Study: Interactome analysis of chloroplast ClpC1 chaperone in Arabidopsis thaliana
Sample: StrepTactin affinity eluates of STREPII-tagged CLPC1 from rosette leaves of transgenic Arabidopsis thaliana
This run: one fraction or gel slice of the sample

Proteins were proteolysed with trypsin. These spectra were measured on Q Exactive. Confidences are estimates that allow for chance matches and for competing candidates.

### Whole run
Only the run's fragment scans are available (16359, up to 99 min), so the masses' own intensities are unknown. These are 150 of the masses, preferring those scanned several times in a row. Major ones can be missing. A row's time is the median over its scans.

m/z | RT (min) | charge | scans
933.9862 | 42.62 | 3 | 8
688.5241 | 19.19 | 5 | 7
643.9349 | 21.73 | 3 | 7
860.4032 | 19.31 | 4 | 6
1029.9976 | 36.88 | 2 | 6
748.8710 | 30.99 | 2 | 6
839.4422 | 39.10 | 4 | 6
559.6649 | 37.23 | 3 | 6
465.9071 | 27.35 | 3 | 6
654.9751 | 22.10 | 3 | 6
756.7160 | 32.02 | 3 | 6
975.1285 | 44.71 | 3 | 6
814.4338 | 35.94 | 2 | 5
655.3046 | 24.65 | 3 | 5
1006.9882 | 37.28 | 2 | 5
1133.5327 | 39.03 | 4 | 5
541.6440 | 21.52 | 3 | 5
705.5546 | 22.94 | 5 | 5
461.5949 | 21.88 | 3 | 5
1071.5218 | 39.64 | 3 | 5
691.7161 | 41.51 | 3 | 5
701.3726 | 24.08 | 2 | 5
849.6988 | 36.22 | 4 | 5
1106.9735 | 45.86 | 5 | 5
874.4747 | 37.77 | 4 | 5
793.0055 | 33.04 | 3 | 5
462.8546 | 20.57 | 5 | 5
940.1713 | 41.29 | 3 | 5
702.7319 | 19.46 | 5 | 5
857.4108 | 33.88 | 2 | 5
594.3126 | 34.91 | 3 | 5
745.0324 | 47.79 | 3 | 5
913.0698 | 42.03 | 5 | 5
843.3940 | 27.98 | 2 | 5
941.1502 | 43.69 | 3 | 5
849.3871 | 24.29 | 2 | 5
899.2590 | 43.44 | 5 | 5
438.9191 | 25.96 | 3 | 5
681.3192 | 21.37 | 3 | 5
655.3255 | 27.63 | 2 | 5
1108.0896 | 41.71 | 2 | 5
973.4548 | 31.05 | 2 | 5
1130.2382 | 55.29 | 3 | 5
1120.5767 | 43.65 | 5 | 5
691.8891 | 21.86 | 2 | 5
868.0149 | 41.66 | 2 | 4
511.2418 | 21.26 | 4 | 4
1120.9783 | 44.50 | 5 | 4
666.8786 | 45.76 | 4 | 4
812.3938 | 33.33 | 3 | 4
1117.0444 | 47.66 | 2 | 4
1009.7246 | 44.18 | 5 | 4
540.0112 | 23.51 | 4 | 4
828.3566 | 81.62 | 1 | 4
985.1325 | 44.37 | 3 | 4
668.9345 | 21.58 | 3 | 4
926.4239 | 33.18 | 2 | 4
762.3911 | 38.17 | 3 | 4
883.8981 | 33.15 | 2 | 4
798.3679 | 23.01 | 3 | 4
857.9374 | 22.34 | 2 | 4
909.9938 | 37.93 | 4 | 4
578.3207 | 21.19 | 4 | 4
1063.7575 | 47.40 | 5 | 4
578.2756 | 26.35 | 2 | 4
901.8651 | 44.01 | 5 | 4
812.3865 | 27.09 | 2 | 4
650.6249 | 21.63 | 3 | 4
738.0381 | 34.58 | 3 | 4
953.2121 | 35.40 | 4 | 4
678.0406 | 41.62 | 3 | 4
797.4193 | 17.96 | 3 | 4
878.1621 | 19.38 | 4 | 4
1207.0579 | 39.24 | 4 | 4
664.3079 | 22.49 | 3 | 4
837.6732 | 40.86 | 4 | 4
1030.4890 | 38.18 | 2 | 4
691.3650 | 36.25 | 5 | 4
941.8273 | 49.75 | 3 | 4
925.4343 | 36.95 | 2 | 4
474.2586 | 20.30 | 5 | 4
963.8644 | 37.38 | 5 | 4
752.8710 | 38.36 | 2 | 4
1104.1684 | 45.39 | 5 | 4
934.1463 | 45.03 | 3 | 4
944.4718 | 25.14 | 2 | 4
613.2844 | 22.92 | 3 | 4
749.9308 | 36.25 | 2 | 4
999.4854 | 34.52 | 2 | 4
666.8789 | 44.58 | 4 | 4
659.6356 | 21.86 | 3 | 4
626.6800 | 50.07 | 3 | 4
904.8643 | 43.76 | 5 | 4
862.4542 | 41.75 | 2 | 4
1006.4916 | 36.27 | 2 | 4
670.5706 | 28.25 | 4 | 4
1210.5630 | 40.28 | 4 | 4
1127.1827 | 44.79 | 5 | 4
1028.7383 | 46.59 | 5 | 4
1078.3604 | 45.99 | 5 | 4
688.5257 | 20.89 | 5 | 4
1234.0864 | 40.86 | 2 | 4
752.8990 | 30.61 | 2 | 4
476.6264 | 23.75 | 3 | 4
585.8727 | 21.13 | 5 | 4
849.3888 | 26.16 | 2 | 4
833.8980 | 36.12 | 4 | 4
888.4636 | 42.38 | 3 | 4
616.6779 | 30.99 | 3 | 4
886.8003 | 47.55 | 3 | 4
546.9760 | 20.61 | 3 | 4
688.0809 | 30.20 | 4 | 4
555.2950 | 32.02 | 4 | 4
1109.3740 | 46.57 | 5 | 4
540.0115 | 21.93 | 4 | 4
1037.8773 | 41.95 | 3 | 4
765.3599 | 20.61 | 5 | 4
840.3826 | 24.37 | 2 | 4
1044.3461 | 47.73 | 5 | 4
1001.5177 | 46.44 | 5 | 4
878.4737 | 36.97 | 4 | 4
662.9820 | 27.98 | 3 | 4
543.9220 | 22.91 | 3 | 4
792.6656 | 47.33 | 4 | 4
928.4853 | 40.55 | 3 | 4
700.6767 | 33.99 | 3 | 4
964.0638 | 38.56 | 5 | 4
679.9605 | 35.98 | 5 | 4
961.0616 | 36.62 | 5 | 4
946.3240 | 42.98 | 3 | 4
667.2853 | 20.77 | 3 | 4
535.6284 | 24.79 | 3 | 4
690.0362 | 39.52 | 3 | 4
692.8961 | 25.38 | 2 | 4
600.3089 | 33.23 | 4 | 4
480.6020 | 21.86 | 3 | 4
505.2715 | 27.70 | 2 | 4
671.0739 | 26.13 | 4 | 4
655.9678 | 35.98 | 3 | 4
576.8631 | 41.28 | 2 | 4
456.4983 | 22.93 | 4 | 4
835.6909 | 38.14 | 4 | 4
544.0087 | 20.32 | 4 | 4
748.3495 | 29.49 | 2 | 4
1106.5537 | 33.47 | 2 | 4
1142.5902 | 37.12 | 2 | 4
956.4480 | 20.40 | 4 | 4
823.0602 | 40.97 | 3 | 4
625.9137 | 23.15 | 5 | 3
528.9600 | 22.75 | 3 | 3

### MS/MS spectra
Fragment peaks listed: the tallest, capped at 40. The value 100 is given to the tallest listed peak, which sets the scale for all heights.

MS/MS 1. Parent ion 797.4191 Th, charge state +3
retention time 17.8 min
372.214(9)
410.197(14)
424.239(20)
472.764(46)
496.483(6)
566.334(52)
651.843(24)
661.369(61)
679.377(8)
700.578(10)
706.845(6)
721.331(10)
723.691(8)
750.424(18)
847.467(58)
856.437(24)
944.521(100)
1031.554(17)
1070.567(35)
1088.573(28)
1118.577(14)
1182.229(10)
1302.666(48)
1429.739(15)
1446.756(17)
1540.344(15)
ID: EPQKPVPPSQPSSSPPPSPPPQK
Confidence in the match: 90%
Source protein: Light-harvesting complex-like protein OHP2, chloroplastic (OHP2, Q9FEC1)
Explained peaks: {"y9": 944.521, "b6-H2O": 661.369, "y8": 847.467, "y5": 566.334, "y13": 1302.666, "y9++": 472.764, "b10-H2O": 1070.567, "b10": 1088.573, "y17++": 856.437, "y13++": 651.843, "y8++": 424.239, "y7": 750.424, "y10": 1031.554, "y11": 1118.577, "b6": 679.377}

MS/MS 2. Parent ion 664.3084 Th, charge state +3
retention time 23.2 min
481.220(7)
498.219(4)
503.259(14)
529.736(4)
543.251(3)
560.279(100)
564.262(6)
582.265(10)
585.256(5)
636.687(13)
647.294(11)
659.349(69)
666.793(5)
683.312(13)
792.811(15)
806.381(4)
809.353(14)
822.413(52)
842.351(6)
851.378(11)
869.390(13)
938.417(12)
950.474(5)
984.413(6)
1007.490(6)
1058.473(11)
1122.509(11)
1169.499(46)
ID: NAHSATTWS[Formyl]GQYVGGAEAR
Confidence in the match: 90%
Source protein: Streptavidin (P22629, Streptomyces avidinii), a common contaminant
Explained peaks: {"y6": 560.279, "y7": 659.349, "y8": 822.413, "b11": 1169.499, "y5": 503.259, "b7": 683.312, "b8": 869.390, "y11": 1122.509, "b8-H2O": 851.378, "b6": 582.265, "b5": 481.220, "y10": 1007.490, "b6-H2O": 564.262, "b9": 984.413, "b11++": 585.256, "y9": 950.474, "b12++": 666.793, "y6-NH3": 543.251}

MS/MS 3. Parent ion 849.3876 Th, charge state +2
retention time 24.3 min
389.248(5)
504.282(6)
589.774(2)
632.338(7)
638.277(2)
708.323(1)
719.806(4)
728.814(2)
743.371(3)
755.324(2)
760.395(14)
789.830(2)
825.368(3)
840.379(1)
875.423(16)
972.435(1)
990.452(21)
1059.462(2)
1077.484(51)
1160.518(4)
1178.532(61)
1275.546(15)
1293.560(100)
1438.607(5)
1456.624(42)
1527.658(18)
ID: GLAYDTSDDQQDITR
Confidence in the match: 99%
Source protein: Ribulose bisphosphate carboxylase/oxygenase activase, chloroplastic (RCA, P10896)
Explained peaks: {"y11": 1293.560, "y10": 1178.532, "y9": 1077.484, "y12": 1456.624, "y8": 990.452, "y13": 1527.658, "y7": 875.423, "y11-H2O": 1275.546, "y6": 760.395, "y5": 632.338, "y4": 504.282, "y3": 389.248, "y12-H2O": 1438.607, "y10-H2O": 1160.518, "y12-H2O++": 719.806, "y6-NH3": 743.371, "y13-H2O++": 755.324, "y12++": 728.814, "y11-H2O++": 638.277, "y10++": 589.774, "b7": 708.323, "y8-H2O": 972.435, "prec-H2O++": 840.379}

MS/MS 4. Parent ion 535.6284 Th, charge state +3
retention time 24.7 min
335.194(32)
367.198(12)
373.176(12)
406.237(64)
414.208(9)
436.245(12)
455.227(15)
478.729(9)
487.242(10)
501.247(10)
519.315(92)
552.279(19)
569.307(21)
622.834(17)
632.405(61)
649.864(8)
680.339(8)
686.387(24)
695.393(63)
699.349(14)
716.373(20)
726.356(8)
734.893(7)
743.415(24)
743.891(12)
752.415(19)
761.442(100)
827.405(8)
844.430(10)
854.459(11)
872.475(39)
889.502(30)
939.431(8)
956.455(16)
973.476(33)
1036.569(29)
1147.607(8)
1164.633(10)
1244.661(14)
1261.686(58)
ID: TNKPQFQEIIASTK
Confidence in the match: 99%
Source protein: ATP synthase subunit alpha, chloroplastic (atpA, P56757)
Explained peaks: {"y7": 761.442, "y5": 519.315, "y12++": 695.393, "y6": 632.405, "y11": 1261.686, "y8-NH3": 872.475, "b8": 973.476, "y3": 335.194, "y8": 889.502, "y9": 1036.569, "y13-H2O++": 743.415, "y12-H2O++": 686.387, "b5": 569.307, "b6": 716.373, "y13++": 752.415, "b5-NH3": 552.279, "y11-NH3++": 622.834, "b8-NH3": 956.455, "y11-NH3": 1244.661, "b6-NH3": 699.349, "y8-H2O++": 436.245, "b8++": 487.242, "b7": 844.430, "y10": 1164.633, "int(PQFQ)": 501.247, "b7-NH3++": 414.208, "b8-NH3++": 478.729, "b7-NH3": 827.405, "y10-NH3": 1147.607}

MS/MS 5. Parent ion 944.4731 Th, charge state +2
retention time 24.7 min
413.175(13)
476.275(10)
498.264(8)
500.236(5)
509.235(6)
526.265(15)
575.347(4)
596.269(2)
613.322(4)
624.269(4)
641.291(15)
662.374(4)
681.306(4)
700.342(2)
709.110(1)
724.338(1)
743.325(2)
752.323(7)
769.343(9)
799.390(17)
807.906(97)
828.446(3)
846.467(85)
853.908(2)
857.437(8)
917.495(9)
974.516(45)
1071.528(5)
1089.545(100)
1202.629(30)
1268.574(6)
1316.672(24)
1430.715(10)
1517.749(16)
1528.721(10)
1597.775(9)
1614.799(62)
ID: SSVPSNNIDGAPSSVELSK
Confidence in the match: 99%
Source protein: Flocculation protein (DUF1296) (At3g07660, Q0WUY5)
Explained peaks: {"y11": 1089.545, "y16++": 807.906, "y8": 846.467, "y16": 1614.799, "y10": 974.516, "y12": 1202.629, "y13": 1316.672, "b8": 799.390, "y15": 1517.749, "int(PSNNID)": 641.291, "int(PSNNI)": 526.265, "y14": 1430.715, "y4": 476.275, "y16-NH3": 1597.775, "y9": 917.495, "y17++": 857.437, "int(PSSVE)": 500.236, "y11-H2O": 1071.528, "y5": 575.347, "int(PSSVEL)": 613.322, "y6": 662.374, "y8-H2O": 828.446}

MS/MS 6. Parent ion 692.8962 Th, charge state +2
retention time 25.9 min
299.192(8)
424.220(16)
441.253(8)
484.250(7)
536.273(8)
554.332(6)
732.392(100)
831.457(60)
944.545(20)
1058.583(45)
ID: AAALNIVPTSTGAAK
Confidence in the match: 90%
Source protein: Glyceraldehyde-3-phosphate dehydrogenase GAPA1, chloroplastic (GAPA1, P25856) (or a close relative)
Explained peaks: {"y8": 732.392, "y9": 831.457, "y11": 1058.583, "y10": 944.545, "b5-NH3": 424.220, "b5": 441.253, "b6": 554.332}

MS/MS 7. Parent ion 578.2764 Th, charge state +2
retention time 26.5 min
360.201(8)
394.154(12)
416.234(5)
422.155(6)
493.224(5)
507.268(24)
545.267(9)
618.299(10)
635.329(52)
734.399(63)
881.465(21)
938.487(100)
ID: GC[Carbamidomethyl]GFVQFANR
Confidence in the match: 99%
Source protein: Polyadenylate-binding protein RBP47A (RBP47A, F4I3B3)
Explained peaks: {"y8": 938.487, "y6": 734.399, "y5": 635.329, "y4": 507.268, "y7": 881.465, "a4": 394.154, "y5-NH3": 618.299, "y3": 360.201, "b4": 422.155}

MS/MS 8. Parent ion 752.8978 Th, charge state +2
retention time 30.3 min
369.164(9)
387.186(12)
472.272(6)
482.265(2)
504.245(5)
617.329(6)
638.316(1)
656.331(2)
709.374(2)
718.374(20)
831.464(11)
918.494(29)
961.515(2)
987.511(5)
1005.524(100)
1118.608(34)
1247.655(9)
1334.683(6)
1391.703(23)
ID: IGSEISSLTLEEAR
Confidence in the match: 99%
Source protein: Large ribosomal subunit protein bL12cz (RPL12A, P36210) (or a close relative)
Explained peaks: {"y9": 1005.524, "y10": 1118.608, "y8": 918.494, "y13": 1391.703, "y6": 718.374, "b4": 387.186, "y7": 831.464, "y11": 1247.655, "y5": 617.329, "y12": 1334.683, "y9-H2O": 987.511, "y4": 504.245, "b5-H2O": 482.265, "b7-H2O": 656.331}

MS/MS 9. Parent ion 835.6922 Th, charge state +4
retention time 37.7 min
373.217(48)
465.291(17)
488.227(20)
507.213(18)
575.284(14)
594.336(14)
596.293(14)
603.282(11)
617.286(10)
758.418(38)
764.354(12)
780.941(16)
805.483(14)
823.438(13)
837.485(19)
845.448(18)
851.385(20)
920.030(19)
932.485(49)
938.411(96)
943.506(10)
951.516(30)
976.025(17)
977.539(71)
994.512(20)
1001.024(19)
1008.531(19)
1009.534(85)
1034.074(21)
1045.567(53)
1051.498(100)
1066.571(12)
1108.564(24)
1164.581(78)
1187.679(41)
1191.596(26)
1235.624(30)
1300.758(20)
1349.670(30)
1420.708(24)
ID: IITHPNFNGNTLDNDIM[Oxidation]LIK[Methyl]LSSPATLNSR
Confidence in the match: 40%
Other possibilities: anything else (60%)
Source protein: Trypsin (P00761, Sus scrofa), a common contaminant, if the peptide is right
Explained peaks: {"y18++": 1009.534, "y18-CH4SO++": 977.539, "y10": 1045.567, "y9": 932.485, "y11": 1187.679, "y7": 758.418, "b11-H2O": 1191.596, "b10": 1108.564, "b13-NH3": 1420.708, "y12": 1300.758, "b9": 994.512, "y15++": 837.485, "y18-NH3++": 1001.024, "y8": 845.448, "y14++": 780.941, "b11-H2O++": 596.293, "y15-CH4SO++": 805.483, "y11++": 594.336, "b7": 823.438, "y17-NH3++": 943.506}

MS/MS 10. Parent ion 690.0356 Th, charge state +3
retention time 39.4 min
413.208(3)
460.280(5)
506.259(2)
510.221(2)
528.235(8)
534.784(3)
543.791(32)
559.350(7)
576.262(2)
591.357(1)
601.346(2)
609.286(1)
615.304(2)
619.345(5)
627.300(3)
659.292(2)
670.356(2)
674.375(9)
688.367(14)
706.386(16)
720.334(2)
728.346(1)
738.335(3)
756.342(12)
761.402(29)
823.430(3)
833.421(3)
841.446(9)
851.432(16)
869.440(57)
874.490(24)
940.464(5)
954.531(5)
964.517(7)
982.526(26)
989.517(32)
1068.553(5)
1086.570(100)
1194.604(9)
ID: KFETLSYLPDLSDVELAK
Confidence in the match: 99%
Source protein: Ribulose bisphosphate carboxylase small subunit 2B, chloroplastic (RBCS-2B, P10797) (or a close relative)
Explained peaks: {"y10": 1086.570, "b7": 869.440, "y9": 989.517, "y10++": 543.791, "y7": 761.402, "b8": 982.526, "y8": 874.490, "b7-H2O": 851.432, "b6": 706.386, "b6-H2O": 688.367, "y6": 674.375, "a7": 841.446, "b10": 1194.604, "int(PDLSD)": 528.235, "y5": 559.350, "b8-H2O": 964.517, "y4": 460.280, "b5": 619.345, "a8": 954.531, "y10-H2O": 1068.553, "y15-H2O++": 823.430, "int(PDLSDV)": 627.300, "y10-H2O++": 534.784, "b5-H2O": 601.346, "b4": 506.259}

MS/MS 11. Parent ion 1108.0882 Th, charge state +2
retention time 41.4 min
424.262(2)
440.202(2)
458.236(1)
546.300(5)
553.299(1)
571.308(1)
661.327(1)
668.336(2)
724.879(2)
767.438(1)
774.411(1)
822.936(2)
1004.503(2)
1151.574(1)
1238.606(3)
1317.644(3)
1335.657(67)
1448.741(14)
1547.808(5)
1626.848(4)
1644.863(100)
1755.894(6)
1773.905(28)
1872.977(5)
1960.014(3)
ID: AALSVEPVLPSFTEIDSGNLR
Confidence in the match: 99%
Source protein: Single-stranded DNA-binding protein WHY2, mitochondrial (WHY2, Q8VYF7)
Explained peaks: {"y15": 1644.863, "y12": 1335.657, "y16": 1773.905, "y13": 1448.741, "y16-H2O": 1755.894, "y17": 1872.977, "y14": 1547.808, "y5": 546.300, "y15-H2O": 1626.848, "y12-H2O": 1317.644, "y18": 1960.014, "y11": 1238.606, "y9": 1004.503, "y15++": 822.936, "y12++": 668.336, "y13++": 724.879, "y10": 1151.574, "y7": 774.411, "b6-H2O": 553.299, "b6": 571.308, "b8": 767.438, "y6": 661.327}

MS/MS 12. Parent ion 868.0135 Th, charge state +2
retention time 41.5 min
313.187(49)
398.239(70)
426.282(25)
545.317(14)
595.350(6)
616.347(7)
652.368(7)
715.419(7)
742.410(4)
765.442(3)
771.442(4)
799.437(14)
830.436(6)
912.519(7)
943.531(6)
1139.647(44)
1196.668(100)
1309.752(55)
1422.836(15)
ID: IAQIIGPVLDVAFPPGK
Confidence in the match: 99%
Source protein: ATP synthase subunit beta, chloroplastic (atpB, P19366)
Explained peaks: {"y12": 1196.668, "y4": 398.239, "y13": 1309.752, "b3": 313.187, "y11": 1139.647, "y14": 1422.836, "y5": 545.317, "y7": 715.419, "y6": 616.347, "int(PVLDVA)": 595.350, "y9": 943.531, "y8": 830.436}

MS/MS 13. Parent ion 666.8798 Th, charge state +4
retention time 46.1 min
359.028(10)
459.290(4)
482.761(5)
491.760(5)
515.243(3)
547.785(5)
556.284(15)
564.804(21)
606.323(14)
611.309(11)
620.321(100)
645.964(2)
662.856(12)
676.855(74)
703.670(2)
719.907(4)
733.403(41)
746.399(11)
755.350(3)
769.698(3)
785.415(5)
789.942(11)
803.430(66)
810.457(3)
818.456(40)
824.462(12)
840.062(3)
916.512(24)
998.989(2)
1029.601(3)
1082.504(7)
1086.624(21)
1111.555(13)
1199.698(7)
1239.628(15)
ID: RLGHNFVGTEQILLGLIGEGTGIAAK
Confidence in the match: 90%
Source protein: Chaperone protein ClpC1, chloroplastic (CLPC1, Q9FI56) (or a close relative)
Explained peaks: {"b11++": 620.321, "b12++": 676.855, "y9": 803.430, "b13++": 733.403, "b15++": 818.456, "y10": 916.512, "y12": 1086.624, "b10++": 556.284, "b11": 1239.628, "b10": 1111.555, "b7": 824.462, "b11-H2O++": 611.309, "b14++": 789.942, "y8": 746.399, "y13": 1199.698, "b9++": 491.760, "y9-H2O": 785.415, "b9-H2O++": 482.761, "y5": 459.290, "y11": 1029.601}

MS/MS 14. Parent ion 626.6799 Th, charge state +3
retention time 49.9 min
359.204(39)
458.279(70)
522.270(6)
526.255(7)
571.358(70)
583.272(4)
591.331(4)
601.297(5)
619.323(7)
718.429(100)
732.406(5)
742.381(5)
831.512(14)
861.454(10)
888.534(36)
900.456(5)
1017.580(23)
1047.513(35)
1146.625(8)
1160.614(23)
ID: LFFGGPLEEGLFLVSPR
Confidence in the match: 99%
Source protein: hypothetical protein (At3g29240, A0A384KBC8)
Explained peaks: {"y6": 718.429, "y5": 571.358, "y4": 458.279, "y3": 359.204, "y8": 888.534, "b10": 1047.513, "b11": 1160.614, "y9": 1017.580, "y7": 831.512, "b8": 861.454, "y10": 1146.625, "b6": 619.323, "int(PLEEG)": 526.255, "b5": 522.270, "b7": 732.406, "a6": 591.331}

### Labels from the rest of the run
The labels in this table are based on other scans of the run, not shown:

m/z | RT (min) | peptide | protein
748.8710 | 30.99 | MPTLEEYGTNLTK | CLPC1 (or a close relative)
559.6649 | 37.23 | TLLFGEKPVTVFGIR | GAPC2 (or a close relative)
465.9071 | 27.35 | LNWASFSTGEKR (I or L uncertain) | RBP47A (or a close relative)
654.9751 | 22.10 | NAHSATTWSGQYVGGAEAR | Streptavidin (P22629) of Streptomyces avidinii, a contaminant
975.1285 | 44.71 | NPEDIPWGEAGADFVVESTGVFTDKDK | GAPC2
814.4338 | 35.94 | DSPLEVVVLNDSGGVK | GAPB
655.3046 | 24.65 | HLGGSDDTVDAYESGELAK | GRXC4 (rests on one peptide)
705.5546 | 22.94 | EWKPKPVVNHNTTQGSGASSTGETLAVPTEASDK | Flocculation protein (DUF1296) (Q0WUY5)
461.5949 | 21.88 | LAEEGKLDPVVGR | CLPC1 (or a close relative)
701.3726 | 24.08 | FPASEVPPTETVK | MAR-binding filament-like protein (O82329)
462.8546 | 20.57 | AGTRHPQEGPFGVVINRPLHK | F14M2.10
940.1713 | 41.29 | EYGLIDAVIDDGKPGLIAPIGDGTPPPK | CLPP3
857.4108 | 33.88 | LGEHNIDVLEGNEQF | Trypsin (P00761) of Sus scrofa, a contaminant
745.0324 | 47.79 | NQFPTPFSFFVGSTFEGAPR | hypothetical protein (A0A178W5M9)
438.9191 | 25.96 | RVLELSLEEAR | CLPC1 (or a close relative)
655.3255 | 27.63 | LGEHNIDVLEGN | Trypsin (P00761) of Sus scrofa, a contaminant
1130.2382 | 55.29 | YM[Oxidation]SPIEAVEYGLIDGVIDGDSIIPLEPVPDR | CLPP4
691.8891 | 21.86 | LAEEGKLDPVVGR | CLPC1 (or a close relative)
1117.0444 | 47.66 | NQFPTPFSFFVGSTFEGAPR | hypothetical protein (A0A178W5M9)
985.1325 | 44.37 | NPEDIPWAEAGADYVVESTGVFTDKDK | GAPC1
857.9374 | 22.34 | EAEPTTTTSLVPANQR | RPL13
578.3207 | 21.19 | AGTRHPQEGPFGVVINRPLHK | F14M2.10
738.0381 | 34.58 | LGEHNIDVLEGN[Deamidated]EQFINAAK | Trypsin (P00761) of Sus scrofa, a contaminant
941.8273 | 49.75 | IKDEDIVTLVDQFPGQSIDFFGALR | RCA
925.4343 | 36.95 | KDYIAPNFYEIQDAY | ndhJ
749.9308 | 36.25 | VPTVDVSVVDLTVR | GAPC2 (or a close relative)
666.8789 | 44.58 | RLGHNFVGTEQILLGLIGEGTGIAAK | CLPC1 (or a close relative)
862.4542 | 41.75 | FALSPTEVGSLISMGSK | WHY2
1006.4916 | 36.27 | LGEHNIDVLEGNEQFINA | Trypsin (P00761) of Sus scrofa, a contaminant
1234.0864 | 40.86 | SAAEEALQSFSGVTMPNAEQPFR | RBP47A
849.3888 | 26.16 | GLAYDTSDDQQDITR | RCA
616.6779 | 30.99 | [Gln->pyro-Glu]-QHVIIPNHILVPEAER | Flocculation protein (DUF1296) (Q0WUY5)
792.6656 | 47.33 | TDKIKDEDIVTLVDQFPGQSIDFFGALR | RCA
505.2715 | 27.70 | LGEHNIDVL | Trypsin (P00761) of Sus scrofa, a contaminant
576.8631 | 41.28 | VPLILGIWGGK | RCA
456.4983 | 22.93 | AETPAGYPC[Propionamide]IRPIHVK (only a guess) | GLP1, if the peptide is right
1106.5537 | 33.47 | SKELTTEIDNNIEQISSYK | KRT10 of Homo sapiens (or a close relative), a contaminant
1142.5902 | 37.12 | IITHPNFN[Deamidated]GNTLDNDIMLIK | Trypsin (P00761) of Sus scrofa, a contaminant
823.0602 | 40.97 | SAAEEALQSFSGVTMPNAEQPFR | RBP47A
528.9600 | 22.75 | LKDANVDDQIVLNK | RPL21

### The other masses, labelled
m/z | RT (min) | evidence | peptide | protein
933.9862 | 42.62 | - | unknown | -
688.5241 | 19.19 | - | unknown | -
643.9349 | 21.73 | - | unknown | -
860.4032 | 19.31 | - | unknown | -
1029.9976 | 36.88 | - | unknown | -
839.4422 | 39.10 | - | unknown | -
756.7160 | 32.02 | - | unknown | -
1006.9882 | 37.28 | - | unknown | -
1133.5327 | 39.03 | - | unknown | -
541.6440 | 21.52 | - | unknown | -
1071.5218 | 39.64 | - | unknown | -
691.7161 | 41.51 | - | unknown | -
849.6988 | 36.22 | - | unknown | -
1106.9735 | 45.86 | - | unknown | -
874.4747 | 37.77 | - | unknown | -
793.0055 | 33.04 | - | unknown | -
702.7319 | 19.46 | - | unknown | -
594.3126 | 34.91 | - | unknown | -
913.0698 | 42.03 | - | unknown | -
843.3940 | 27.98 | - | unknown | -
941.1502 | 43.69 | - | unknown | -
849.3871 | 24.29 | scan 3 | GLAYDTSDDQQDITR | RCA
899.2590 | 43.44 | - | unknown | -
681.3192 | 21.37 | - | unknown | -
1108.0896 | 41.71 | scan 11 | AALSVEPVLPSFTEIDSGNLR | WHY2
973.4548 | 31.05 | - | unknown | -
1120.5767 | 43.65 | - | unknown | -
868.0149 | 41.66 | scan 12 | IAQIIGPVLDVAFPPGK | atpB
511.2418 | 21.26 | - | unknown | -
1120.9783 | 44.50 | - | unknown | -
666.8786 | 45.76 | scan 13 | RLGHNFVGTEQILLGLIGEGTGIAAK | CLPC1 (or a close relative)
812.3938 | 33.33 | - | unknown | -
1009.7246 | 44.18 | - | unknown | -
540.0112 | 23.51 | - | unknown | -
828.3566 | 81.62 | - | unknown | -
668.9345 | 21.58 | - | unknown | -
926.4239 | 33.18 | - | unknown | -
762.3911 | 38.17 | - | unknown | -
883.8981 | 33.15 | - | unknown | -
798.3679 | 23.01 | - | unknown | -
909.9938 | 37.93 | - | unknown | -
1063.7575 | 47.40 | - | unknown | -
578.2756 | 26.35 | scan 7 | GC[Carbamidomethyl]GFVQFANR | RBP47A
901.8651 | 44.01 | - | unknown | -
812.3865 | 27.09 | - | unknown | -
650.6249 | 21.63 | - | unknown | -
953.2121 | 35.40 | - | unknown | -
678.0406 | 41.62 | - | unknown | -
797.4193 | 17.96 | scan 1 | EPQKPVPPSQPSSSPPPSPPPQK | OHP2
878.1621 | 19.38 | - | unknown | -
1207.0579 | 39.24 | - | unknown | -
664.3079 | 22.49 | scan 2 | NAHSATTWS[Formyl]GQYVGGAEAR | Streptavidin (P22629) of Streptomyces avidinii, a contaminant
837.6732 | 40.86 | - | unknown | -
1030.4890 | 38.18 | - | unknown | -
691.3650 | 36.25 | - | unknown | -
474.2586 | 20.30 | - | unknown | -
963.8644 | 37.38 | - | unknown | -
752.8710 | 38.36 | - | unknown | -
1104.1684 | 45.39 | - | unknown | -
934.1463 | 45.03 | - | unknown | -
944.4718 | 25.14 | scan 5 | SSVPSNNIDGAPSSVELSK | Flocculation protein (DUF1296) (Q0WUY5)
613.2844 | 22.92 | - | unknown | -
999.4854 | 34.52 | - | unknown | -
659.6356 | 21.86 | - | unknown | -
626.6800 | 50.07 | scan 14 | LFFGGPLEEGLFLVSPR | hypothetical protein (A0A384KBC8)
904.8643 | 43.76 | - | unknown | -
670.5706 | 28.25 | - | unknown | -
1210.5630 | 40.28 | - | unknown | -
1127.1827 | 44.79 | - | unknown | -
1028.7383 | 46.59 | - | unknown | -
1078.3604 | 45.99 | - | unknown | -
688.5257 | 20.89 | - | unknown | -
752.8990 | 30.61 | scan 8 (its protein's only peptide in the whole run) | IGSEISSLTLEEAR | RPL12A (or a close relative) (rests on one peptide)
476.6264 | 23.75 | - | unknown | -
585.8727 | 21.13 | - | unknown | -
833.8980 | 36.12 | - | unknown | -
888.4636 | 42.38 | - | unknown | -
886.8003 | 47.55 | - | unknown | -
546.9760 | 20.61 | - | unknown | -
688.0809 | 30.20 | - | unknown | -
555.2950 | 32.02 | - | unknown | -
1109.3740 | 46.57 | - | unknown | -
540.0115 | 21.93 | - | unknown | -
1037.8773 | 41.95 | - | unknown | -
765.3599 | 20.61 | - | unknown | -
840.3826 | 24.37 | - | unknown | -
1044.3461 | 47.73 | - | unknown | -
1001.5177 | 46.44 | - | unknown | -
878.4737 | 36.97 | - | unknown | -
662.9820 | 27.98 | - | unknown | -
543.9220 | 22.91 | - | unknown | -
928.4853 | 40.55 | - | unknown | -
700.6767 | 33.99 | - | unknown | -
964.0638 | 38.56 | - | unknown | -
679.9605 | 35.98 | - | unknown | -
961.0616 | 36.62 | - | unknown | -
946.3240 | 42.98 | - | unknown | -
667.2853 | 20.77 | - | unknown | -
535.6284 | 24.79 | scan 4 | TNKPQFQEIIASTK | atpA
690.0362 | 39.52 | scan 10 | KFETLSYLPDLSDVELAK | RBCS-2B (or a close relative)
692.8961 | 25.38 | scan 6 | AAALNIVPTSTGAAK | GAPA1 (or a close relative)
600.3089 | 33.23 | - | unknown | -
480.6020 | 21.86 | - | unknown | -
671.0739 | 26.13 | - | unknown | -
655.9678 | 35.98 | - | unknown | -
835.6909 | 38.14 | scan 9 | IITHPNFNGNTLDNDIM[Oxidation]LIK[Methyl]LSSPATLNSR (only a guess) | Trypsin (P00761) of Sus scrofa, a contaminant, if the peptide is right
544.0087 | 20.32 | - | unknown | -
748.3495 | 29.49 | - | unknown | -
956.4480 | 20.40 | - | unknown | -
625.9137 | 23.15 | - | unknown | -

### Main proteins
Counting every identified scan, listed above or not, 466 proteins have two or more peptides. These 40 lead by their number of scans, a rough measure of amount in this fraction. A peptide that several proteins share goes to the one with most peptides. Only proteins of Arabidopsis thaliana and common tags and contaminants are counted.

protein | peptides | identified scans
Chaperone protein ClpC1, chloroplastic (CLPC1, Q9FI56) | 70 | 430
Trypsin (P00761, Sus scrofa), a common contaminant | 28 | 294
Ribulose bisphosphate carboxylase/oxygenase activase, chloroplastic (RCA, P10896) | 28 | 102
Flocculation protein (DUF1296) (At3g07660, Q0WUY5) | 39 | 89
Glyceraldehyde-3-phosphate dehydrogenase GAPC2, cytosolic (GAPC2, Q9FX54) | 28 | 81
hypothetical protein (At3g29240, A0A384KBC8) | 13 | 60
Polyadenylate-binding protein RBP47A (RBP47A, F4I3B3) | 11 | 55
Single-stranded DNA-binding protein WHY2, mitochondrial (WHY2, Q8VYF7) | 12 | 52
MD-2-related lipid recognition domain-containing protein / ML domain-containing protein (At3g11780, F4J7G5) | 3 | 52
Glyceraldehyde-3-phosphate dehydrogenase GAPA1, chloroplastic (GAPA1, P25856) | 18 | 51
ATP synthase subunit alpha, chloroplastic (atpA, P56757) | 20 | 50
Streptavidin (P22629, Streptomyces avidinii), a common contaminant | 7 | 41
Glyceraldehyde-3-phosphate dehydrogenase GAPB, chloroplastic (GAPB, P25857) | 16 | 36
At1g63610 (F24D7.19, Q9CAC8) | 10 | 36
Elongation factor Tu, chloroplastic (TUFA, P17745) | 19 | 35
ATP synthase subunit beta, chloroplastic (atpB, P19366) | 16 | 33
ATP-dependent Clp protease proteolytic subunit 4, chloroplastic (CLPP4, Q94B60) | 14 | 32
Beta carbonic anhydrase 1, chloroplastic (BCA1, P27140) | 14 | 28
Thiamine thiazole synthase, chloroplastic (THI1, Q38814) | 13 | 28
Ribulose bisphosphate carboxylase small subunit 1A, chloroplastic (RBCS-1A, P10795) | 12 | 28
hypothetical protein (At1g75460, A0A178W5M9) | 13 | 27
ATP-dependent Clp protease proteolytic subunit 5, chloroplastic (CLPP5, Q9S834) | 7 | 25
ATP-dependent Clp protease proteolytic subunit 2, mitochondrial (CLPP2, Q9FN42) | 11 | 24
Transketolase-1, chloroplastic (TKL-1, Q8RWV0) | 17 | 23
Actin-7 (ACT7, P53492) | 9 | 23
26S proteasome non-ATPase regulatory subunit 8 homolog A (RPN12A, Q9SGW3) | 12 | 21
Elongation factor 1-alpha 1 (A1, P0DH99) | 10 | 21
Alanine-tRNA ligase, putative (DUF760) (At1g48450, Q9LP80) | 15 | 20
ATP-dependent Clp protease proteolytic subunit-related protein 3, chloroplastic (CLPR3, Q8L770) | 10 | 20
Nitrilase 1 (NIT1, P32961) | 11 | 19
Large ribosomal subunit protein uL13c (RPL13, Q9SYL9) | 9 | 19
F14M2.10 protein (F14M2.10, Q9LQ30) | 7 | 19
S-adenosylmethionine synthase 4 (METK4, Q9LUT2) | 12 | 18
Large ribosomal subunit protein uL5c (RPL5, O04603) | 10 | 18
Tubulin beta-4 chain (TUBB4, P24636) | 9 | 18
Large ribosomal subunit protein uL4c (RPL4, O50061) | 9 | 18
Keratin, type II cytoskeletal 1 (KRT1, P04264, Homo sapiens), a common contaminant | 13 | 17
Keratin, type I cytoskeletal 10 (KRT10, P13645, Homo sapiens), a common contaminant | 11 | 17
Thioredoxin F1, chloroplastic (At3g02730, Q9XFH8) | 10 | 17
14-3-3-like protein GF14 chi (GRF1, P42643) | 10 | 17